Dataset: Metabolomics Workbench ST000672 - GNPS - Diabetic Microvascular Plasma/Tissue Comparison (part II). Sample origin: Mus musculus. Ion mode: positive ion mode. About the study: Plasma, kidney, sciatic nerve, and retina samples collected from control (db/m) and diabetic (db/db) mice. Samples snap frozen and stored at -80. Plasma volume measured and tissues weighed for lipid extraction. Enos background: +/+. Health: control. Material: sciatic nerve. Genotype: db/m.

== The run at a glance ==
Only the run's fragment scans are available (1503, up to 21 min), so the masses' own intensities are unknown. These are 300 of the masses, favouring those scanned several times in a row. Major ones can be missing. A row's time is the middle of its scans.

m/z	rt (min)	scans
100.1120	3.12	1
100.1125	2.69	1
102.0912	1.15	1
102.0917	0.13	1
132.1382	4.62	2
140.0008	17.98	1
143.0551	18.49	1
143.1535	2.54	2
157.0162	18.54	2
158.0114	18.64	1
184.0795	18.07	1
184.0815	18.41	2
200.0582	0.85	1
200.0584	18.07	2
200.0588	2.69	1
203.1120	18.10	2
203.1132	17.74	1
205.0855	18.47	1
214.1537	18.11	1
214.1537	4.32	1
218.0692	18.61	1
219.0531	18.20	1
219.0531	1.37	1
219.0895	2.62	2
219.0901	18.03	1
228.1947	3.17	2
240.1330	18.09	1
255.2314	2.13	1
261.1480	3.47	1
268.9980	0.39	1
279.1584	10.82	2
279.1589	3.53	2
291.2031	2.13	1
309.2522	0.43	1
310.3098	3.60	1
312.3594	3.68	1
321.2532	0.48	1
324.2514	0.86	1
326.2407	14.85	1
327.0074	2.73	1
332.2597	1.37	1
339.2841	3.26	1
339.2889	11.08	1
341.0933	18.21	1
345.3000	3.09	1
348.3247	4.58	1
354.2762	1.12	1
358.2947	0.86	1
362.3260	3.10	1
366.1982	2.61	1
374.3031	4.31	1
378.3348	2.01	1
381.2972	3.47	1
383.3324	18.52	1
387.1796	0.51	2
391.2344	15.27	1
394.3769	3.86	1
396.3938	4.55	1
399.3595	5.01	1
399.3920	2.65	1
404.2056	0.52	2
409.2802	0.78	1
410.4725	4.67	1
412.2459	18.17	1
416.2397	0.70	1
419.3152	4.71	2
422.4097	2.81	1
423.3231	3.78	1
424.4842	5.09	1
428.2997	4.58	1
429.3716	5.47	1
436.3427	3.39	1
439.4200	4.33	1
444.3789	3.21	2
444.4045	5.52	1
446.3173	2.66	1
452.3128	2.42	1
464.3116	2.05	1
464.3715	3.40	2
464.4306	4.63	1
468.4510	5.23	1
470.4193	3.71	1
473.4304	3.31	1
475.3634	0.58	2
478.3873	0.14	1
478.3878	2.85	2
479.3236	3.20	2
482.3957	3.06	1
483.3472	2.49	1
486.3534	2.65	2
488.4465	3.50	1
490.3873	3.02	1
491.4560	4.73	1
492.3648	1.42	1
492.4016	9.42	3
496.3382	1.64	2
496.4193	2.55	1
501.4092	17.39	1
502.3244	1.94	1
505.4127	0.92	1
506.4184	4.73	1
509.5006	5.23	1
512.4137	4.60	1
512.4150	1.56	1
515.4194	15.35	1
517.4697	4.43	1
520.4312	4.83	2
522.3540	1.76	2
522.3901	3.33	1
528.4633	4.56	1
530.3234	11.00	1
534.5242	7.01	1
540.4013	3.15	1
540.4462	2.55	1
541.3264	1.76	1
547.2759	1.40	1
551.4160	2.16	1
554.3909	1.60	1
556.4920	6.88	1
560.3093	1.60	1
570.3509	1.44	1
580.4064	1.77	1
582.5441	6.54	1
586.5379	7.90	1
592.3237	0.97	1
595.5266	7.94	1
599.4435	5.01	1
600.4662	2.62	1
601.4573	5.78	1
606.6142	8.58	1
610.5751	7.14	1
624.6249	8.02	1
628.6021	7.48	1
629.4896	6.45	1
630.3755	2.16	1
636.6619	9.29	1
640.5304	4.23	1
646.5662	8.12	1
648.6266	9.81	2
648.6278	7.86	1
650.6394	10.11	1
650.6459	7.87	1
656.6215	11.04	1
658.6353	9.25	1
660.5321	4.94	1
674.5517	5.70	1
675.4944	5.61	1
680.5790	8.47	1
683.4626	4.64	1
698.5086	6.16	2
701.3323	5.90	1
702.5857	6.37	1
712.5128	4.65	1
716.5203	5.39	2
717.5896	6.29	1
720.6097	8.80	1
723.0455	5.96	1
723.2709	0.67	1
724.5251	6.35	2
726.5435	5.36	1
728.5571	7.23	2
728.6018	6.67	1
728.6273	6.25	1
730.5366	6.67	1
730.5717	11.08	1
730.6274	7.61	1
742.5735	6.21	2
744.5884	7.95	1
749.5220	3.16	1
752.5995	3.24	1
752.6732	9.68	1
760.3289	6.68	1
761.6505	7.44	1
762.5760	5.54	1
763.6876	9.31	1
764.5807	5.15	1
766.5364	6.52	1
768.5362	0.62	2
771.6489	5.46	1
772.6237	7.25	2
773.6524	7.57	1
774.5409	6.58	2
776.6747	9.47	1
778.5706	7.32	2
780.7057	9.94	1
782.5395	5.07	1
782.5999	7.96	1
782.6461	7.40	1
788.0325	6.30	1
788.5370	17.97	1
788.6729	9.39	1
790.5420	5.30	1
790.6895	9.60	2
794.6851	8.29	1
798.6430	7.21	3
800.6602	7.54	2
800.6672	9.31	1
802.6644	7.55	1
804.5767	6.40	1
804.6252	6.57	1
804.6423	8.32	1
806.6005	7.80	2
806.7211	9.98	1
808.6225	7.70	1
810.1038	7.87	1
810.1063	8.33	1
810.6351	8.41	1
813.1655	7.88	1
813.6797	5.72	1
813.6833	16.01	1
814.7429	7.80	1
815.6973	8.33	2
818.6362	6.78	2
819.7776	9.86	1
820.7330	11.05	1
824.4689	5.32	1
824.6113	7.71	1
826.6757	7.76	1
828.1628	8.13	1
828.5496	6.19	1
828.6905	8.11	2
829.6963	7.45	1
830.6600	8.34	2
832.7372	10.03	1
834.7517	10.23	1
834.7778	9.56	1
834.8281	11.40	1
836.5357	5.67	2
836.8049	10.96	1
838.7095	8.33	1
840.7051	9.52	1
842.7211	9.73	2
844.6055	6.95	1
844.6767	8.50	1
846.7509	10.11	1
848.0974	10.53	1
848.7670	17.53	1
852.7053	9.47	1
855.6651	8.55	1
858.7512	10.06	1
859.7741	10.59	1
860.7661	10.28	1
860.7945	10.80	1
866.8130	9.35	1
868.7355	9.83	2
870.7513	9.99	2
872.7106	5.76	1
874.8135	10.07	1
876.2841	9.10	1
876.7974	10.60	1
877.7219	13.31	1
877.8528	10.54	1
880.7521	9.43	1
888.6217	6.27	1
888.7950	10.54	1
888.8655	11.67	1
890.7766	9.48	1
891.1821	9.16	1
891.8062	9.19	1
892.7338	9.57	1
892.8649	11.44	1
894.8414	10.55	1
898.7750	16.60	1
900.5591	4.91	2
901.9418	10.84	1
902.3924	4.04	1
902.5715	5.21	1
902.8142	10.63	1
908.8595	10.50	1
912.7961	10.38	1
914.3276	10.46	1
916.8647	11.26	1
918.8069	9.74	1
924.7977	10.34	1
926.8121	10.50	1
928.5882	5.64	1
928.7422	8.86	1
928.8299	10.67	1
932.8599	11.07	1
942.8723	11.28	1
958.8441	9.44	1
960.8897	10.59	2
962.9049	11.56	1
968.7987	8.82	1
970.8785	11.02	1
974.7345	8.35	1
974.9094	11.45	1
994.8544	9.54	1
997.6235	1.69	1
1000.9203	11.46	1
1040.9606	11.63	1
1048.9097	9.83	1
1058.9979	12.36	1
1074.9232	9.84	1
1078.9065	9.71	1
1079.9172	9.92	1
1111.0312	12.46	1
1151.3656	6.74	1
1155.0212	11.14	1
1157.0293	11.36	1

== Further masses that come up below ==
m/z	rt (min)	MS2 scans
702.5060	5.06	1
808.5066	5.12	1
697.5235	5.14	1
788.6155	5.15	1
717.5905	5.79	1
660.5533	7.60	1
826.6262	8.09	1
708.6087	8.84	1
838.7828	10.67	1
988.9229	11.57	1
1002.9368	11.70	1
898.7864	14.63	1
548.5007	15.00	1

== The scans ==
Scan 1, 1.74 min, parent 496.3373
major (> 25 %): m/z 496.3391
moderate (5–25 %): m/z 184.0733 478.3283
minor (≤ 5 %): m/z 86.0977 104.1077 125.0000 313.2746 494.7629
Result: lysophosphatidylcholine; LPC 16:0; C24H50NO7P; [M+H]+.
Fragment ions:
- 104.1077 = C5H14NO+
- 125.0000 = C2H6O4P+
- 184.0733 = C5H15NO4P+
- 313.2746 = C19H37O3+
- 478.3283 = C24H49NO6P+ loss of H2O
- 496.3391 = C24H51NO7P+ precursor

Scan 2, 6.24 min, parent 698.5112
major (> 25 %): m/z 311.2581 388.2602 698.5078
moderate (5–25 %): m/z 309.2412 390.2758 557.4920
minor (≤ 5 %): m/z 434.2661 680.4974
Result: Tentatively the lipid PE O-34:4 (C39H72NO7P, [M+H]+).
Fragment ions:
- 309.2412 = C19H33O3+
- 311.2581 = C19H35O3+
- 388.2602 = C20H39NO4P+
- 390.2758 = C20H41NO4P+
- 434.2661 = C21H41NO6P+
- 557.4920 = C37H65O3+
- 680.4974 = C39H71NO6P+ loss of H2O
- 698.5078 = C39H73NO7P+ precursor

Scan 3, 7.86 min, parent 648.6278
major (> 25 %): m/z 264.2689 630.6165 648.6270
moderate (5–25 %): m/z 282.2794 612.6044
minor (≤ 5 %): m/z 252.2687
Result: Cer 18:1;O2/24:1, C42H81NO3, [M+H]+; ceramide by its class-specific fragments.
Fragment ions:
- 264.2689 = C18H34N+
- 282.2794 = C18H36NO+
- 612.6044 = C42H78NO+ loss of 2 H2O
- 630.6165 = C42H80NO2+ loss of H2O
- 648.6270 = C42H82NO3+ precursor

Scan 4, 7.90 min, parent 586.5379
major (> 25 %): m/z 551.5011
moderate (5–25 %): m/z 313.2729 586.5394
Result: The fragments point to diacylglycerol: DG 16:0_16:0, C35H68O5, [M+NH4]+.
Fragment ions:
- 313.2729 = C19H37O3+
- 551.5011 = C35H67O4+ loss of H2O + NH3
- 586.5394 = C35H72NO5+ precursor

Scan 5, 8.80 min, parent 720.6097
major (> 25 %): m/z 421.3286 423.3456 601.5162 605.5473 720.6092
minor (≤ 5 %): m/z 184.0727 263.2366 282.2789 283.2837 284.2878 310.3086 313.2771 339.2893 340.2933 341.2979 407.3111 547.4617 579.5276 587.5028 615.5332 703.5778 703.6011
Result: [M+NH4]+ of TG 41:3, C44H78O6 (rule-based lipid annotation). Sum composition; the individual chains are not resolved.
Fragment ions:
- 263.2366 = C18H31O+
- 282.2789 = C18H36NO+
- 310.3086 = C20H40NO+
- 339.2893 = C21H39O3+
- 421.3286 = C26H45O4+
- 423.3456 = C26H47O4+
- 587.5028 = C38H67O4+
- 601.5162 = C39H69O4+
- 605.5473 = C39H73O4+
- 615.5332 = C40H71O4+
- 720.6092 = C44H82NO6+ precursor

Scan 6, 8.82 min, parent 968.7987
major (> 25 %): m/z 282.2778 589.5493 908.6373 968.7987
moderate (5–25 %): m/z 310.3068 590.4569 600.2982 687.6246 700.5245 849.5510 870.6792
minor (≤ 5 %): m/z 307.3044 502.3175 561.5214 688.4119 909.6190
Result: [M+H]+ of C57H110NO8P; a weak lead is CCCCCCCCC=CCCCCCCCC(=O)OC(COC=CCCCCCCCCCCCCCCCC)COP(=O)(O)OCCNC(=O)CCCCCCCCCCCCCCC or something close to it.
Fragment ions:
- 282.2778 = C18H36NO+
- 561.5214 = C37H69O3+
- 590.4569 = C32H65NO6P+
- 700.5245 = C39H75NO7P+
- 968.7987 = C57H111NO8P+ precursor

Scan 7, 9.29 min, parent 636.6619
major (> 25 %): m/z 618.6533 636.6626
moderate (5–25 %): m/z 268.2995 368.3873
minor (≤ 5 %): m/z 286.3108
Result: [M+H]+ of C42H85NO2; a weak lead is N-[(2S,3R)-3-hydroxyoctadecan-2-yl]tetracosanamide, CCCCCCCCCCCCCCCCCCCCCCCC(=O)NC(C)C(O)CCCCCCCCCCCCCCC or something close to it.
Fragment ions:
- 268.2995 = C18H38N+
- 286.3108 = C18H40NO+
- 368.3873 = C24H50NO+
- 618.6533 = C42H84NO+ loss of H2O
- 636.6626 = C42H86NO2+ precursor

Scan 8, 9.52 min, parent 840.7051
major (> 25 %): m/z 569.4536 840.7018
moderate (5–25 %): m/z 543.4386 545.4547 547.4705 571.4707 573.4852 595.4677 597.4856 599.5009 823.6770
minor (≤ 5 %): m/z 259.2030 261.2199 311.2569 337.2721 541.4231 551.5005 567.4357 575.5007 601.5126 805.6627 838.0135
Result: Level 3: TG 50:6 | C53H90O6 | [M+NH4]+.
Fragment ions:
- 311.2569 = C19H35O3+
- 337.2721 = C21H37O3+
- 541.4231 = C35H57O4+
- 543.4386 = C35H59O4+
- 545.4547 = C35H61O4+
- 547.4705 = C35H63O4+
- 551.5005 = C35H67O4+
- 569.4536 = C37H61O4+
- 571.4707 = C37H63O4+
- 573.4852 = C37H65O4+
- 575.5007 = C37H67O4+
- 597.4856 = C39H65O4+
- 599.5009 = C39H67O4+
- 823.6770 = C53H91O6+ loss of NH3
- 840.7018 = C53H94NO6+ precursor

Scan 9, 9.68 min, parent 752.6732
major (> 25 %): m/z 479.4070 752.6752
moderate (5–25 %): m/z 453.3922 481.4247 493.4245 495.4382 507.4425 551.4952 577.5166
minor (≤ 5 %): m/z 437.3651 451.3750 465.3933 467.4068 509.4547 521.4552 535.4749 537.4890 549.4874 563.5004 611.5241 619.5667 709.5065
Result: Level 3: TG 43:1 | C46H86O6 | [M+NH4]+.
Fragment ions:
- 437.3651 = C27H49O4+
- 453.3922 = C28H53O4+
- 465.3933 = C29H53O4+
- 467.4068 = C29H55O4+
- 479.4070 = C30H55O4+
- 481.4247 = C30H57O4+
- 493.4245 = C31H57O4+
- 495.4382 = C31H59O4+
- 507.4425 = C32H59O4+
- 509.4547 = C32H61O4+
- 521.4552 = C33H61O4+
- 535.4749 = C34H63O4+
- 537.4890 = C34H65O4+
- 549.4874 = C35H65O4+
- 563.5004 = C36H67O4+
- 577.5166 = C37H69O4+
- 611.5241 = C37H71O6+
- 619.5667 = C40H75O4+
- 752.6752 = C46H90NO6+ precursor

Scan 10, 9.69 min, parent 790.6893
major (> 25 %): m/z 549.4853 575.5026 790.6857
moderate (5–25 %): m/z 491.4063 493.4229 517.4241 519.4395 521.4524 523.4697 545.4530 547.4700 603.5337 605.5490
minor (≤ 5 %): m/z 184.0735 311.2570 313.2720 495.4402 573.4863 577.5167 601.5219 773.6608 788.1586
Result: Lipid: TG 46:3 (C49H88O6, [M+NH4]+).
Fragment ions:
- 311.2570 = C19H35O3+
- 313.2720 = C19H37O3+
- 491.4063 = C31H55O4+
- 493.4229 = C31H57O4+
- 495.4402 = C31H59O4+
- 517.4241 = C33H57O4+
- 519.4395 = C33H59O4+
- 523.4697 = C33H63O4+
- 545.4530 = C35H61O4+
- 547.4700 = C35H63O4+
- 549.4853 = C35H65O4+
- 573.4863 = C37H65O4+
- 575.5026 = C37H67O4+
- 577.5167 = C37H69O4+
- 601.5219 = C39H69O4+
- 603.5337 = C39H71O4+
- 605.5490 = C39H73O4+
- 773.6608 = C49H89O6+ loss of NH3
- 790.6857 = C49H92NO6+ precursor

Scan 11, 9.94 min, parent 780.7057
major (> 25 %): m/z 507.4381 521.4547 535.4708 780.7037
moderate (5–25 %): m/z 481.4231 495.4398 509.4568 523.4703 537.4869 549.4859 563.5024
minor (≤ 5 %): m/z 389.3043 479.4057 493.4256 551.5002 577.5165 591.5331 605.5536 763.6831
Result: triacylglycerol; TG 45:1; C48H90O6; [M+NH4]+.
Fragment ions:
- 481.4231 = C30H57O4+
- 493.4256 = C31H57O4+
- 495.4398 = C31H59O4+
- 507.4381 = C32H59O4+
- 509.4568 = C32H61O4+
- 521.4547 = C33H61O4+
- 523.4703 = C33H63O4+
- 535.4708 = C34H63O4+
- 537.4869 = C34H65O4+
- 549.4859 = C35H65O4+
- 551.5002 = C35H67O4+
- 563.5024 = C36H67O4+
- 577.5165 = C37H69O4+
- 591.5331 = C38H71O4+
- 605.5536 = C39H73O4+
- 780.7037 = C48H94NO6+ precursor

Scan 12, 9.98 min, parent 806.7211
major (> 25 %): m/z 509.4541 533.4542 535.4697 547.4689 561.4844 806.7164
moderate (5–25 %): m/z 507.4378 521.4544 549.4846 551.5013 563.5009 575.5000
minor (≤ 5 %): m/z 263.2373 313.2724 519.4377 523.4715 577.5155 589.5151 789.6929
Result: [M+NH4]+ of TG 47:2, C50H92O6 (rule-based lipid annotation).
Fragment ions:
- 507.4378 = C32H59O4+
- 509.4541 = C32H61O4+
- 519.4377 = C33H59O4+
- 521.4544 = C33H61O4+
- 523.4715 = C33H63O4+
- 533.4542 = C34H61O4+
- 535.4697 = C34H63O4+
- 547.4689 = C35H63O4+
- 549.4846 = C35H65O4+
- 551.5013 = C35H67O4+
- 561.4844 = C36H65O4+
- 563.5009 = C36H67O4+
- 575.5000 = C37H67O4+
- 577.5155 = C37H69O4+
- 589.5151 = C38H69O4+
- 789.6929 = C50H93O6+ loss of NH3
- 806.7164 = C50H96NO6+ precursor

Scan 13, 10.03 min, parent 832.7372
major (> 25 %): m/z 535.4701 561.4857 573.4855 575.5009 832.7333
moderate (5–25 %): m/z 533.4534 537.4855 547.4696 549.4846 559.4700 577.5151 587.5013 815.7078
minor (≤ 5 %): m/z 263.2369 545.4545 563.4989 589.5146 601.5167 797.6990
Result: Level 3: TG 49:3 | C52H94O6 | [M+NH4]+.
Fragment ions:
- 533.4534 = C34H61O4+
- 535.4701 = C34H63O4+
- 537.4855 = C34H65O4+
- 545.4545 = C35H61O4+
- 547.4696 = C35H63O4+
- 549.4846 = C35H65O4+
- 559.4700 = C36H63O4+
- 561.4857 = C36H65O4+
- 573.4855 = C37H65O4+
- 575.5009 = C37H67O4+
- 577.5151 = C37H69O4+
- 587.5013 = C38H67O4+
- 601.5167 = C39H69O4+
- 797.6990 = C52H93O5+ loss of H2O + NH3
- 815.7078 = C52H95O6+ loss of NH3
- 832.7333 = C52H98NO6+ precursor

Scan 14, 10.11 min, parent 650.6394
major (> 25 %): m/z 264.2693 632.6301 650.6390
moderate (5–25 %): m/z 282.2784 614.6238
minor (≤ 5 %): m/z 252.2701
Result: Fragments are those of a ceramide. Mass fits Cer 18:1;O2/24:0, C42H83NO3, as [M+H]+. Double-bond positions are not determined.
Fragment ions:
- 252.2701 = C17H34N+
- 264.2693 = C18H34N+
- 282.2784 = C18H36NO+
- 614.6238 = C42H80NO+ loss of 2 H2O
- 632.6301 = C42H82NO2+ loss of H2O
- 650.6390 = C42H84NO3+ precursor

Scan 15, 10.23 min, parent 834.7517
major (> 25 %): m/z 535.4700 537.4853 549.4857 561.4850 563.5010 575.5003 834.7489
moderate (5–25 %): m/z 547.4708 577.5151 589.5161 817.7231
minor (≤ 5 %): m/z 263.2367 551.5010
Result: triacylglycerol; TG 49:2; C52H96O6; [M+NH4]+.
Fragment ions:
- 535.4700 = C34H63O4+
- 537.4853 = C34H65O4+
- 547.4708 = C35H63O4+
- 549.4857 = C35H65O4+
- 561.4850 = C36H65O4+
- 563.5010 = C36H67O4+
- 575.5003 = C37H67O4+
- 577.5151 = C37H69O4+
- 589.5161 = C38H69O4+
- 817.7231 = C52H97O6+ loss of NH3
- 834.7489 = C52H100NO6+ precursor

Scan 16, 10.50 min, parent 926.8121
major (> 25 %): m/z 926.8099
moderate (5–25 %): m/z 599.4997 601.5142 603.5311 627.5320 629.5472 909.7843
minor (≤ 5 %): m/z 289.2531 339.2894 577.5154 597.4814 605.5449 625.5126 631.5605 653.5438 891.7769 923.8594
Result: [M+NH4]+ of TG 56:5, C59H104O6 (rule-based lipid annotation).
Fragment ions:
- 289.2531 = C20H33O+
- 339.2894 = C21H39O3+
- 577.5154 = C37H69O4+
- 599.4997 = C39H67O4+
- 603.5311 = C39H71O4+
- 627.5320 = C41H71O4+
- 629.5472 = C41H73O4+
- 891.7769 = C59H103O5+ loss of H2O + NH3
- 909.7843 = C59H105O6+ loss of NH3
- 926.8099 = C59H108NO6+ precursor

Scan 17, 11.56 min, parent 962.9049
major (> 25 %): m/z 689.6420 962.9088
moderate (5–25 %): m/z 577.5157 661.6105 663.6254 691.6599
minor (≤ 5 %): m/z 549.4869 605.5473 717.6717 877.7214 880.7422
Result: Level 3: TG 58:1 | C61H116O6 | [M+NH4]+.
Fragment ions:
- 549.4869 = C35H65O4+
- 577.5157 = C37H69O4+
- 605.5473 = C39H73O4+
- 661.6105 = C43H81O4+
- 663.6254 = C43H83O4+
- 689.6420 = C45H85O4+
- 691.6599 = C45H87O4+
- 717.6717 = C47H89O4+
- 962.9088 = C61H120NO6+ precursor

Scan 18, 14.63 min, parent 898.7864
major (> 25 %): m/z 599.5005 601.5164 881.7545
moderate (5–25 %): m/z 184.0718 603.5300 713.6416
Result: [M+NH4]+ of TG 54:5, C57H100O6 (rule-based lipid annotation).
Fragment ions:
- 599.5005 = C39H67O4+
- 601.5164 = C39H69O4+
- 713.6416 = C47H85O4+
- 881.7545 = C57H101O6+ loss of NH3

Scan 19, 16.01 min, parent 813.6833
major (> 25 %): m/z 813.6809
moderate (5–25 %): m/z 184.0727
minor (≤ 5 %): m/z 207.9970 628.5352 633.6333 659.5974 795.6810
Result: SM 42:2;O2, C47H93N2O6P, [M+H]+; sphingomyelin by its class-specific fragments.
Fragment ions:
- 184.0727 = C5H15NO4P+
- 813.6809 = C47H94N2O6P+ precursor

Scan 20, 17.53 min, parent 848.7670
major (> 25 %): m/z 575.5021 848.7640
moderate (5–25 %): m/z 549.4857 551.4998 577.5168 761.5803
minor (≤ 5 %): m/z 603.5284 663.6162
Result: triacylglycerol; TG 50:2; C53H98O6; [M+NH4]+.
Fragment ions:
- 549.4857 = C35H65O4+
- 551.4998 = C35H67O4+
- 575.5021 = C37H67O4+
- 577.5168 = C37H69O4+
- 848.7640 = C53H102NO6+ precursor

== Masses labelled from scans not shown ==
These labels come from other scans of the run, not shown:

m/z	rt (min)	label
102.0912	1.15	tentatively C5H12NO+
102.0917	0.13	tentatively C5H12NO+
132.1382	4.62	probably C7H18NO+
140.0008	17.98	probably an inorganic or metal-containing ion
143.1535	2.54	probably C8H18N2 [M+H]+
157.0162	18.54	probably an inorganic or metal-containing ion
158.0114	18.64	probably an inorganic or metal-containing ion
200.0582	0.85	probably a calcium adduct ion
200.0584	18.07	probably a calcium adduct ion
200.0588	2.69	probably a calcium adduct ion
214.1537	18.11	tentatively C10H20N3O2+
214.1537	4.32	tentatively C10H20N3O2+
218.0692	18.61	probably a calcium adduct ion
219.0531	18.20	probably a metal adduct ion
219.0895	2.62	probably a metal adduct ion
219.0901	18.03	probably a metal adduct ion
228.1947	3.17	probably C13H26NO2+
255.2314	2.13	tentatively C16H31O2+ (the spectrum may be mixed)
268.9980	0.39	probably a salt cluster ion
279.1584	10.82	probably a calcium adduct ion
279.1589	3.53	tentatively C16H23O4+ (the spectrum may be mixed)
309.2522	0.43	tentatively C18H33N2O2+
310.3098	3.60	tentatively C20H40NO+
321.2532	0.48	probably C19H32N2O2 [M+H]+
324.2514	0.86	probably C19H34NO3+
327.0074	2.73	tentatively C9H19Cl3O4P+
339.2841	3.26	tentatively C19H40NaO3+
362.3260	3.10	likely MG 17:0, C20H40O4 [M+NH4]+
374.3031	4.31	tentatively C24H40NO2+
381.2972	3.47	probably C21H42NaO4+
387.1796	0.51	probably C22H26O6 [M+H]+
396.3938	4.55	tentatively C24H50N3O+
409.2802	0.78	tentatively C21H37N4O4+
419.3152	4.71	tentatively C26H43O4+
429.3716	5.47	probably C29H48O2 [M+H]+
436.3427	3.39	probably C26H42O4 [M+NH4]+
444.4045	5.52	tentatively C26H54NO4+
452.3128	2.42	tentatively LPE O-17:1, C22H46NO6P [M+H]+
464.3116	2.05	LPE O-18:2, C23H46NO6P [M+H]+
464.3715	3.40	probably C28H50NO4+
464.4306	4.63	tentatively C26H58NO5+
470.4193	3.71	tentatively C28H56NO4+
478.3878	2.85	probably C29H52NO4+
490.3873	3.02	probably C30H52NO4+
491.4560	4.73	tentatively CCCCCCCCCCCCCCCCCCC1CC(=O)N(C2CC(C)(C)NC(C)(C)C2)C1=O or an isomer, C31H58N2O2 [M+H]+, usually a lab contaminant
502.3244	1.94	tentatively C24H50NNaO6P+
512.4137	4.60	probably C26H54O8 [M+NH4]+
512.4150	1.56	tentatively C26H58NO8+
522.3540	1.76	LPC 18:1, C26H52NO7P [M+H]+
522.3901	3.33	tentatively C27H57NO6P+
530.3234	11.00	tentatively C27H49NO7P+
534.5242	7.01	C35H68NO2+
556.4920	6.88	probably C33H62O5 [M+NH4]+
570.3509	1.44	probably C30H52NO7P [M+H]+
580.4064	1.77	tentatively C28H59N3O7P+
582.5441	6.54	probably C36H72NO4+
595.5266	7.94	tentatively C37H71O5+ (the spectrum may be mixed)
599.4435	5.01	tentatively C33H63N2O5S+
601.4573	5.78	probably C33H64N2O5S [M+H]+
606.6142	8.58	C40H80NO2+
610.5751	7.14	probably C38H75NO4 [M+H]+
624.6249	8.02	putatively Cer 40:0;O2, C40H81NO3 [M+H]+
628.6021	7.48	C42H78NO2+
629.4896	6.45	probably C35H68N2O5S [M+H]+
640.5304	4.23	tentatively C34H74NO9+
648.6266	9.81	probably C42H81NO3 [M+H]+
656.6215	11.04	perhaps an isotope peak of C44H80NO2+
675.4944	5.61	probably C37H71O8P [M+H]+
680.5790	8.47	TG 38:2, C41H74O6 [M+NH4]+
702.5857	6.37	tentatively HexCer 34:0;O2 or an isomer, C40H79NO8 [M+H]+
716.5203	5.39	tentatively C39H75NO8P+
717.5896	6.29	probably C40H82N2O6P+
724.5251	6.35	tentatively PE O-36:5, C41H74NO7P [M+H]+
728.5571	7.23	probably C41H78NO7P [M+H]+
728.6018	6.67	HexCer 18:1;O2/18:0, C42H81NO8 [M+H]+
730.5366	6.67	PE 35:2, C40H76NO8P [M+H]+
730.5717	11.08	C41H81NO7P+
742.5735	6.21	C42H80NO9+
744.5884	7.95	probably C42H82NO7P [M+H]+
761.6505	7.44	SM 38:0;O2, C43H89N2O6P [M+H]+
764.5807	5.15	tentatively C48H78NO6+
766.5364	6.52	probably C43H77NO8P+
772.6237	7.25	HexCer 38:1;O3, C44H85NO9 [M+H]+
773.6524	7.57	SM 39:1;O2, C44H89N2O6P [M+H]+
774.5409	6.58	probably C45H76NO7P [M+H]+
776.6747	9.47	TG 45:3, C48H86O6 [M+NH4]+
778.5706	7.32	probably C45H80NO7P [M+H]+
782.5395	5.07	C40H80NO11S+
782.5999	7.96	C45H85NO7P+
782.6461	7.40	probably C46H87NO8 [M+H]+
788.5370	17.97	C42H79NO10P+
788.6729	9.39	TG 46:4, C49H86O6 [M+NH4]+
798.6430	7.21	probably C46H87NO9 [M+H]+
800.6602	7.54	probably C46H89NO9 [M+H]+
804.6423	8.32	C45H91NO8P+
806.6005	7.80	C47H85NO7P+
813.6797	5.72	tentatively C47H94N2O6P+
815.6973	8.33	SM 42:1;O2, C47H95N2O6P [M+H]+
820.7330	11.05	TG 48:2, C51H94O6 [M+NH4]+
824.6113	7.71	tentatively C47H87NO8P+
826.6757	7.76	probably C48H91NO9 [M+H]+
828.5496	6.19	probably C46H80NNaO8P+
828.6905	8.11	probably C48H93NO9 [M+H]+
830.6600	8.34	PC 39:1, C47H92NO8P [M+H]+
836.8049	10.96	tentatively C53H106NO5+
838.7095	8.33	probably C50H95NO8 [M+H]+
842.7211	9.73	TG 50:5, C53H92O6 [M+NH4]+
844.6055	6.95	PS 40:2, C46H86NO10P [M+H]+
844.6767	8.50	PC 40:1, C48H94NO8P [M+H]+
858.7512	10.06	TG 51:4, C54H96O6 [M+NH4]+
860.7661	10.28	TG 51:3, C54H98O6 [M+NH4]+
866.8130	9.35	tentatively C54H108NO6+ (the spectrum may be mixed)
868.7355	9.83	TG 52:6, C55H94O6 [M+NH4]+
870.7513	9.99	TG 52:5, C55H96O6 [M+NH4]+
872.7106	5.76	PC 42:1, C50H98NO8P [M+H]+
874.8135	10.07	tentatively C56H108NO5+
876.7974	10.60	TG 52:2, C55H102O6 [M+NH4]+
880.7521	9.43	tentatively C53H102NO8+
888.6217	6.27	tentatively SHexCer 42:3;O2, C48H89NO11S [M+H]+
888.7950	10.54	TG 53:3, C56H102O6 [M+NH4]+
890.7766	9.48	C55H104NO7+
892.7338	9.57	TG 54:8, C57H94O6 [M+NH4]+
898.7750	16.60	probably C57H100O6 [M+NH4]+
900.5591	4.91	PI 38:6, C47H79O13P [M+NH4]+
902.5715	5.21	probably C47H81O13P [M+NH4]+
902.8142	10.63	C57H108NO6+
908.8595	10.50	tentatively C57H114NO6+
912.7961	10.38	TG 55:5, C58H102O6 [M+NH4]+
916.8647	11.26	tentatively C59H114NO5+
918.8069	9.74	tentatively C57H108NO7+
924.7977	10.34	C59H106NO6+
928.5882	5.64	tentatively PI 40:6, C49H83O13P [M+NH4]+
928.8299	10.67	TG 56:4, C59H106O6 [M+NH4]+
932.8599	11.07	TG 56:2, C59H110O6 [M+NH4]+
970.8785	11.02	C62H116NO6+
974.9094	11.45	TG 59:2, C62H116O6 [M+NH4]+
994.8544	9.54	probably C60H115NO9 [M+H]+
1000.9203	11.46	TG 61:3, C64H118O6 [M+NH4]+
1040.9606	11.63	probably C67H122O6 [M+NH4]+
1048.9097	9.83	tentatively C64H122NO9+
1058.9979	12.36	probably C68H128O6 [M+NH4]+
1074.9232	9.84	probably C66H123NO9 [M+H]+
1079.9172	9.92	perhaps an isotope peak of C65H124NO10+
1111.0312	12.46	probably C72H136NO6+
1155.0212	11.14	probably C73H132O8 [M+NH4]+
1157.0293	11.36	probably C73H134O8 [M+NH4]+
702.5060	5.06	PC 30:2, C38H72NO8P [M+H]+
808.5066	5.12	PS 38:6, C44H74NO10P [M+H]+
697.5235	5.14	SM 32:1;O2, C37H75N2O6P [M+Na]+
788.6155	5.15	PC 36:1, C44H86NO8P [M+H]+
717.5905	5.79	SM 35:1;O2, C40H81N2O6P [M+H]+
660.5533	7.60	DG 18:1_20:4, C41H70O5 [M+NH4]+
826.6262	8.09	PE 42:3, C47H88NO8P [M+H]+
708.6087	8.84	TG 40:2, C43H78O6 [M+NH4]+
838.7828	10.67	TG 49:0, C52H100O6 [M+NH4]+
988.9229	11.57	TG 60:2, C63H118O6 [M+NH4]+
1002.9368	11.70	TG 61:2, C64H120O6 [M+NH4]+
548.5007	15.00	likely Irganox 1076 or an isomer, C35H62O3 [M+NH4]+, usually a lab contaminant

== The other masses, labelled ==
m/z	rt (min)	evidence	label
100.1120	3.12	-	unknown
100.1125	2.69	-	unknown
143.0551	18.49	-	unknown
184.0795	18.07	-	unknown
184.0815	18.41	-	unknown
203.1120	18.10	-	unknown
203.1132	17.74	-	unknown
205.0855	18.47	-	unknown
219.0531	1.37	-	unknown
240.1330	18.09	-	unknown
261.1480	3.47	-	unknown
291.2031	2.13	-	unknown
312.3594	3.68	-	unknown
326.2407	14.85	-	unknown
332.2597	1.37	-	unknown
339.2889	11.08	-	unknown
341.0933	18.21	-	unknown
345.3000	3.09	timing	probably [M+H]+ of the molecule that gives 362.3260 (likely MG 17:0)
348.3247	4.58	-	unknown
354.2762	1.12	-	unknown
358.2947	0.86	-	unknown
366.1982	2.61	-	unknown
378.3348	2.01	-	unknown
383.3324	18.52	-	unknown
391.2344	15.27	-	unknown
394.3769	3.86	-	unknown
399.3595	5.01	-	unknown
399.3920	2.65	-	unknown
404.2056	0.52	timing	probably [M+NH4]+ of the molecule that gives 387.1796 (C22H26O6)
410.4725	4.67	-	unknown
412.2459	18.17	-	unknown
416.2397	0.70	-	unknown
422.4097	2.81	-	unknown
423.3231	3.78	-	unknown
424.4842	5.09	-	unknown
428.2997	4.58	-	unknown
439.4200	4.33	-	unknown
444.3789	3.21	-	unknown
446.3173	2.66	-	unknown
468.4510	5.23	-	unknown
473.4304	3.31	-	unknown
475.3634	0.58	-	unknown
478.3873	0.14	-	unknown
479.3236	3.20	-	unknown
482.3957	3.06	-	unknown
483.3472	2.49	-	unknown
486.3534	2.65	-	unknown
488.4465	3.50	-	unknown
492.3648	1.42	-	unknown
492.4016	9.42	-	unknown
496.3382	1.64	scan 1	LPC 16:0, C24H50NO7P [M+H]+
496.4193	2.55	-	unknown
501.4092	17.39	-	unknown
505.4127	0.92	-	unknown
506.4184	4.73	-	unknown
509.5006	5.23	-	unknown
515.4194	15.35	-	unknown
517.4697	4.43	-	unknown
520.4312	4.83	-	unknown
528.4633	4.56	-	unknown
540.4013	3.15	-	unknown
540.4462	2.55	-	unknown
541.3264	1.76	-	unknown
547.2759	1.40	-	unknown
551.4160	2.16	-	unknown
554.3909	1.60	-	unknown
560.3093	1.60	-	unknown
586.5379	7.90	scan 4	DG 16:0_16:0, C35H68O5 [M+NH4]+
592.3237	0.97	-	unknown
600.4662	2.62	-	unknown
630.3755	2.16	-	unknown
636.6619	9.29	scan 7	tentatively N-[(2S,3R)-3-hydroxyoctadecan-2-yl]tetracosanamide or an isomer, C42H85NO2 [M+H]+
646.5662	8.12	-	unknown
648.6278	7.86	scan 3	Cer 18:1;O2/24:1, C42H81NO3 [M+H]+
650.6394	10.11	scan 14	Cer 18:1;O2/24:0, C42H83NO3 [M+H]+
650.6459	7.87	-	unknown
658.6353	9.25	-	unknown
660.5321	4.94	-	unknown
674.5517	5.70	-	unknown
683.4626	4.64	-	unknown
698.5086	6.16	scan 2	tentatively PE O-34:4, C39H72NO7P [M+H]+
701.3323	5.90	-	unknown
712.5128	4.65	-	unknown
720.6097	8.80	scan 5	TG 41:3, C44H78O6 [M+NH4]+
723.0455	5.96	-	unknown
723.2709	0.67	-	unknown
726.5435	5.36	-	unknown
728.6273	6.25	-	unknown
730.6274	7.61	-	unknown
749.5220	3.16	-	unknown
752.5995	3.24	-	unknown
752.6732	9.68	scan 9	TG 43:1, C46H86O6 [M+NH4]+
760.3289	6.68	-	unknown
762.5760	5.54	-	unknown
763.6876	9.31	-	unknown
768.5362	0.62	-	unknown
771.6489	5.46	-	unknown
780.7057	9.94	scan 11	TG 45:1, C48H90O6 [M+NH4]+
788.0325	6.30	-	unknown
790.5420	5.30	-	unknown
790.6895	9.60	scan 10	TG 46:3, C49H88O6 [M+NH4]+
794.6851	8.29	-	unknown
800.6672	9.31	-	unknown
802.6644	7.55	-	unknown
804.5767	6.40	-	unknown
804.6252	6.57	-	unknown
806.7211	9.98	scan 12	TG 47:2, C50H92O6 [M+NH4]+
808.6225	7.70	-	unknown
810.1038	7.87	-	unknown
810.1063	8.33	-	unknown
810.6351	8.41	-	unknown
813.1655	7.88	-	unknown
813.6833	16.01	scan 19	SM 42:2;O2, C47H93N2O6P [M+H]+
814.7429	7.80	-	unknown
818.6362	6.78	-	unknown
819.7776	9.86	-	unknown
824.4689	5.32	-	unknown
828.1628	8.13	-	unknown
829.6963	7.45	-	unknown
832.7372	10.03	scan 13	TG 49:3, C52H94O6 [M+NH4]+
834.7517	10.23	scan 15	TG 49:2, C52H96O6 [M+NH4]+
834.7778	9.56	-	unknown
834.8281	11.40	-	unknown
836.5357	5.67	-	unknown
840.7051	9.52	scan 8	TG 50:6, C53H90O6 [M+NH4]+
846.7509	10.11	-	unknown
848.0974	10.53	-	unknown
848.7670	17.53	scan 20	TG 50:2, C53H98O6 [M+NH4]+
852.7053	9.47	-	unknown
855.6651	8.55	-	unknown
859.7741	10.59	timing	probably [M+H]+ of the molecule that gives 876.7974 (TG 52:2)
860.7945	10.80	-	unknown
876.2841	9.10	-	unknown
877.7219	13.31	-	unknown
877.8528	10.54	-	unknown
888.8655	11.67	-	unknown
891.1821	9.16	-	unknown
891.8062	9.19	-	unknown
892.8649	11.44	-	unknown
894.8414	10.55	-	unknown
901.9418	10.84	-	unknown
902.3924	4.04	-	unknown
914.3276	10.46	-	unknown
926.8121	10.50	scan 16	TG 56:5, C59H104O6 [M+NH4]+
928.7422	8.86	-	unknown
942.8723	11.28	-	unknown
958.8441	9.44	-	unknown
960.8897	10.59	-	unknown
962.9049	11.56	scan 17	TG 58:1, C61H116O6 [M+NH4]+
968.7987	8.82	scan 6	tentatively CCCCCCCCC=CCCCCCCCC(=O)OC(COC=CCCCCCCCCCCCCCCCC)COP(=O)(O)OCCNC(=O)CCCCCCCCCCCCCCC or an isomer, C57H110NO8P [M+H]+
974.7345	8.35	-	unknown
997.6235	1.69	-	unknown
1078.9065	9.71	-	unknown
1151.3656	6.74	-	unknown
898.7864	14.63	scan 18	TG 54:5, C57H100O6 [M+NH4]+

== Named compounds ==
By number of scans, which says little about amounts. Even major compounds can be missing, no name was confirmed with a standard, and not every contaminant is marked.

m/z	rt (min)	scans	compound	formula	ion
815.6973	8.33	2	SM 42:1;O2	C47H95N2O6P	[M+H]+
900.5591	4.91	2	PI 38:6	C47H79O13P	[M+NH4]+
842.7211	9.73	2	TG 50:5	C53H92O6	[M+NH4]+
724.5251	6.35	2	tentatively PE O-36:5	C41H74NO7P	[M+H]+
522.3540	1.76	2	LPC 18:1	C26H52NO7P	[M+H]+
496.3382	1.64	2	LPC 16:0	C24H50NO7P	[M+H]+
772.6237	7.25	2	HexCer 38:1;O3	C44H85NO9	[M+H]+
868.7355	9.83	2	TG 52:6	C55H94O6	[M+NH4]+
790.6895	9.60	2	TG 46:3	C49H88O6	[M+NH4]+
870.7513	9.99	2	TG 52:5	C55H96O6	[M+NH4]+
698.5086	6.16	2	tentatively PE O-34:4	C39H72NO7P	[M+H]+
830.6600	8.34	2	PC 39:1	C47H92NO8P	[M+H]+
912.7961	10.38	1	TG 55:5	C58H102O6	[M+NH4]+
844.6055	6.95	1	PS 40:2	C46H86NO10P	[M+H]+
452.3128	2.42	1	tentatively LPE O-17:1	C22H46NO6P	[M+H]+
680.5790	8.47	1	TG 38:2	C41H74O6	[M+NH4]+
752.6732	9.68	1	TG 43:1	C46H86O6	[M+NH4]+
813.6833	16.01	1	SM 42:2;O2	C47H93N2O6P	[M+H]+
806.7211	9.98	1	TG 47:2	C50H92O6	[M+NH4]+
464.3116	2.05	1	LPE O-18:2	C23H46NO6P	[M+H]+
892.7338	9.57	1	TG 54:8	C57H94O6	[M+NH4]+
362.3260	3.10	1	likely MG 17:0	C20H40O4	[M+NH4]+
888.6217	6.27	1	tentatively SHexCer 42:3;O2	C48H89NO11S	[M+H]+
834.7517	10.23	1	TG 49:2	C52H96O6	[M+NH4]+
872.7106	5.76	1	PC 42:1	C50H98NO8P	[M+H]+
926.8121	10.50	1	TG 56:5	C59H104O6	[M+NH4]+
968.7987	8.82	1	tentatively CCCCCCCCC=CCCCCCCCC(=O)OC(COC=CCCCCCCCCCCCCCCCC)COP(=O)(O)OCCNC(=O)CCCCCCCCCCCCCCC or an isomer	C57H110NO8P	[M+H]+
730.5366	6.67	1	PE 35:2	C40H76NO8P	[M+H]+
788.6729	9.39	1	TG 46:4	C49H86O6	[M+NH4]+
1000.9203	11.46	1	TG 61:3	C64H118O6	[M+NH4]+
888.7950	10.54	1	TG 53:3	C56H102O6	[M+NH4]+
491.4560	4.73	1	tentatively CCCCCCCCCCCCCCCCCCC1CC(=O)N(C2CC(C)(C)NC(C)(C)C2)C1=O or an isomer, usually a lab contaminant	C31H58N2O2	[M+H]+
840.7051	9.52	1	TG 50:6	C53H90O6	[M+NH4]+
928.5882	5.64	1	tentatively PI 40:6	C49H83O13P	[M+NH4]+
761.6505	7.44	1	SM 38:0;O2	C43H89N2O6P	[M+H]+
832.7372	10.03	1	TG 49:3	C52H94O6	[M+NH4]+
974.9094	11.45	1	TG 59:2	C62H116O6	[M+NH4]+
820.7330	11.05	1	TG 48:2	C51H94O6	[M+NH4]+
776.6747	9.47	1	TG 45:3	C48H86O6	[M+NH4]+
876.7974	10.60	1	TG 52:2	C55H102O6	[M+NH4]+
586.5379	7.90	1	DG 16:0_16:0	C35H68O5	[M+NH4]+
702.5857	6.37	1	tentatively HexCer 34:0;O2 or an isomer	C40H79NO8	[M+H]+
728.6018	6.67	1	HexCer 18:1;O2/18:0	C42H81NO8	[M+H]+
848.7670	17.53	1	TG 50:2	C53H98O6	[M+NH4]+
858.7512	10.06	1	TG 51:4	C54H96O6	[M+NH4]+
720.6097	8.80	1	TG 41:3	C44H78O6	[M+NH4]+
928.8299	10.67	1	TG 56:4	C59H106O6	[M+NH4]+
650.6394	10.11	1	Cer 18:1;O2/24:0	C42H83NO3	[M+H]+
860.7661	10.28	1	TG 51:3	C54H98O6	[M+NH4]+
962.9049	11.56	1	TG 58:1	C61H116O6	[M+NH4]+
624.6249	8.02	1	putatively Cer 40:0;O2	C40H81NO3	[M+H]+
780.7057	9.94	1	TG 45:1	C48H90O6	[M+NH4]+
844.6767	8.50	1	PC 40:1	C48H94NO8P	[M+H]+
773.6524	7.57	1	SM 39:1;O2	C44H89N2O6P	[M+H]+
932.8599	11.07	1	TG 56:2	C59H110O6	[M+NH4]+
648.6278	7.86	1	Cer 18:1;O2/24:1	C42H81NO3	[M+H]+
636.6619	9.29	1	tentatively N-[(2S,3R)-3-hydroxyoctadecan-2-yl]tetracosanamide or an isomer	C42H85NO2	[M+H]+
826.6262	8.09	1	PE 42:3	C47H88NO8P	[M+H]+
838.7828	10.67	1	TG 49:0	C52H100O6	[M+NH4]+
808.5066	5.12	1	PS 38:6	C44H74NO10P	[M+H]+
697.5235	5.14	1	SM 32:1;O2	C37H75N2O6P	[M+Na]+
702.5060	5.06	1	PC 30:2	C38H72NO8P	[M+H]+
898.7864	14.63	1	TG 54:5	C57H100O6	[M+NH4]+
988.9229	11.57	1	TG 60:2	C63H118O6	[M+NH4]+
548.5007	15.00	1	likely Irganox 1076 or an isomer, usually a lab contaminant	C35H62O3	[M+NH4]+
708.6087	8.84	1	TG 40:2	C43H78O6	[M+NH4]+
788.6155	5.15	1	PC 36:1	C44H86NO8P	[M+H]+
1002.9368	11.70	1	TG 61:2	C64H120O6	[M+NH4]+
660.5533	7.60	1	DG 18:1_20:4	C41H70O5	[M+NH4]+
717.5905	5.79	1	SM 35:1;O2	C40H81N2O6P	[M+H]+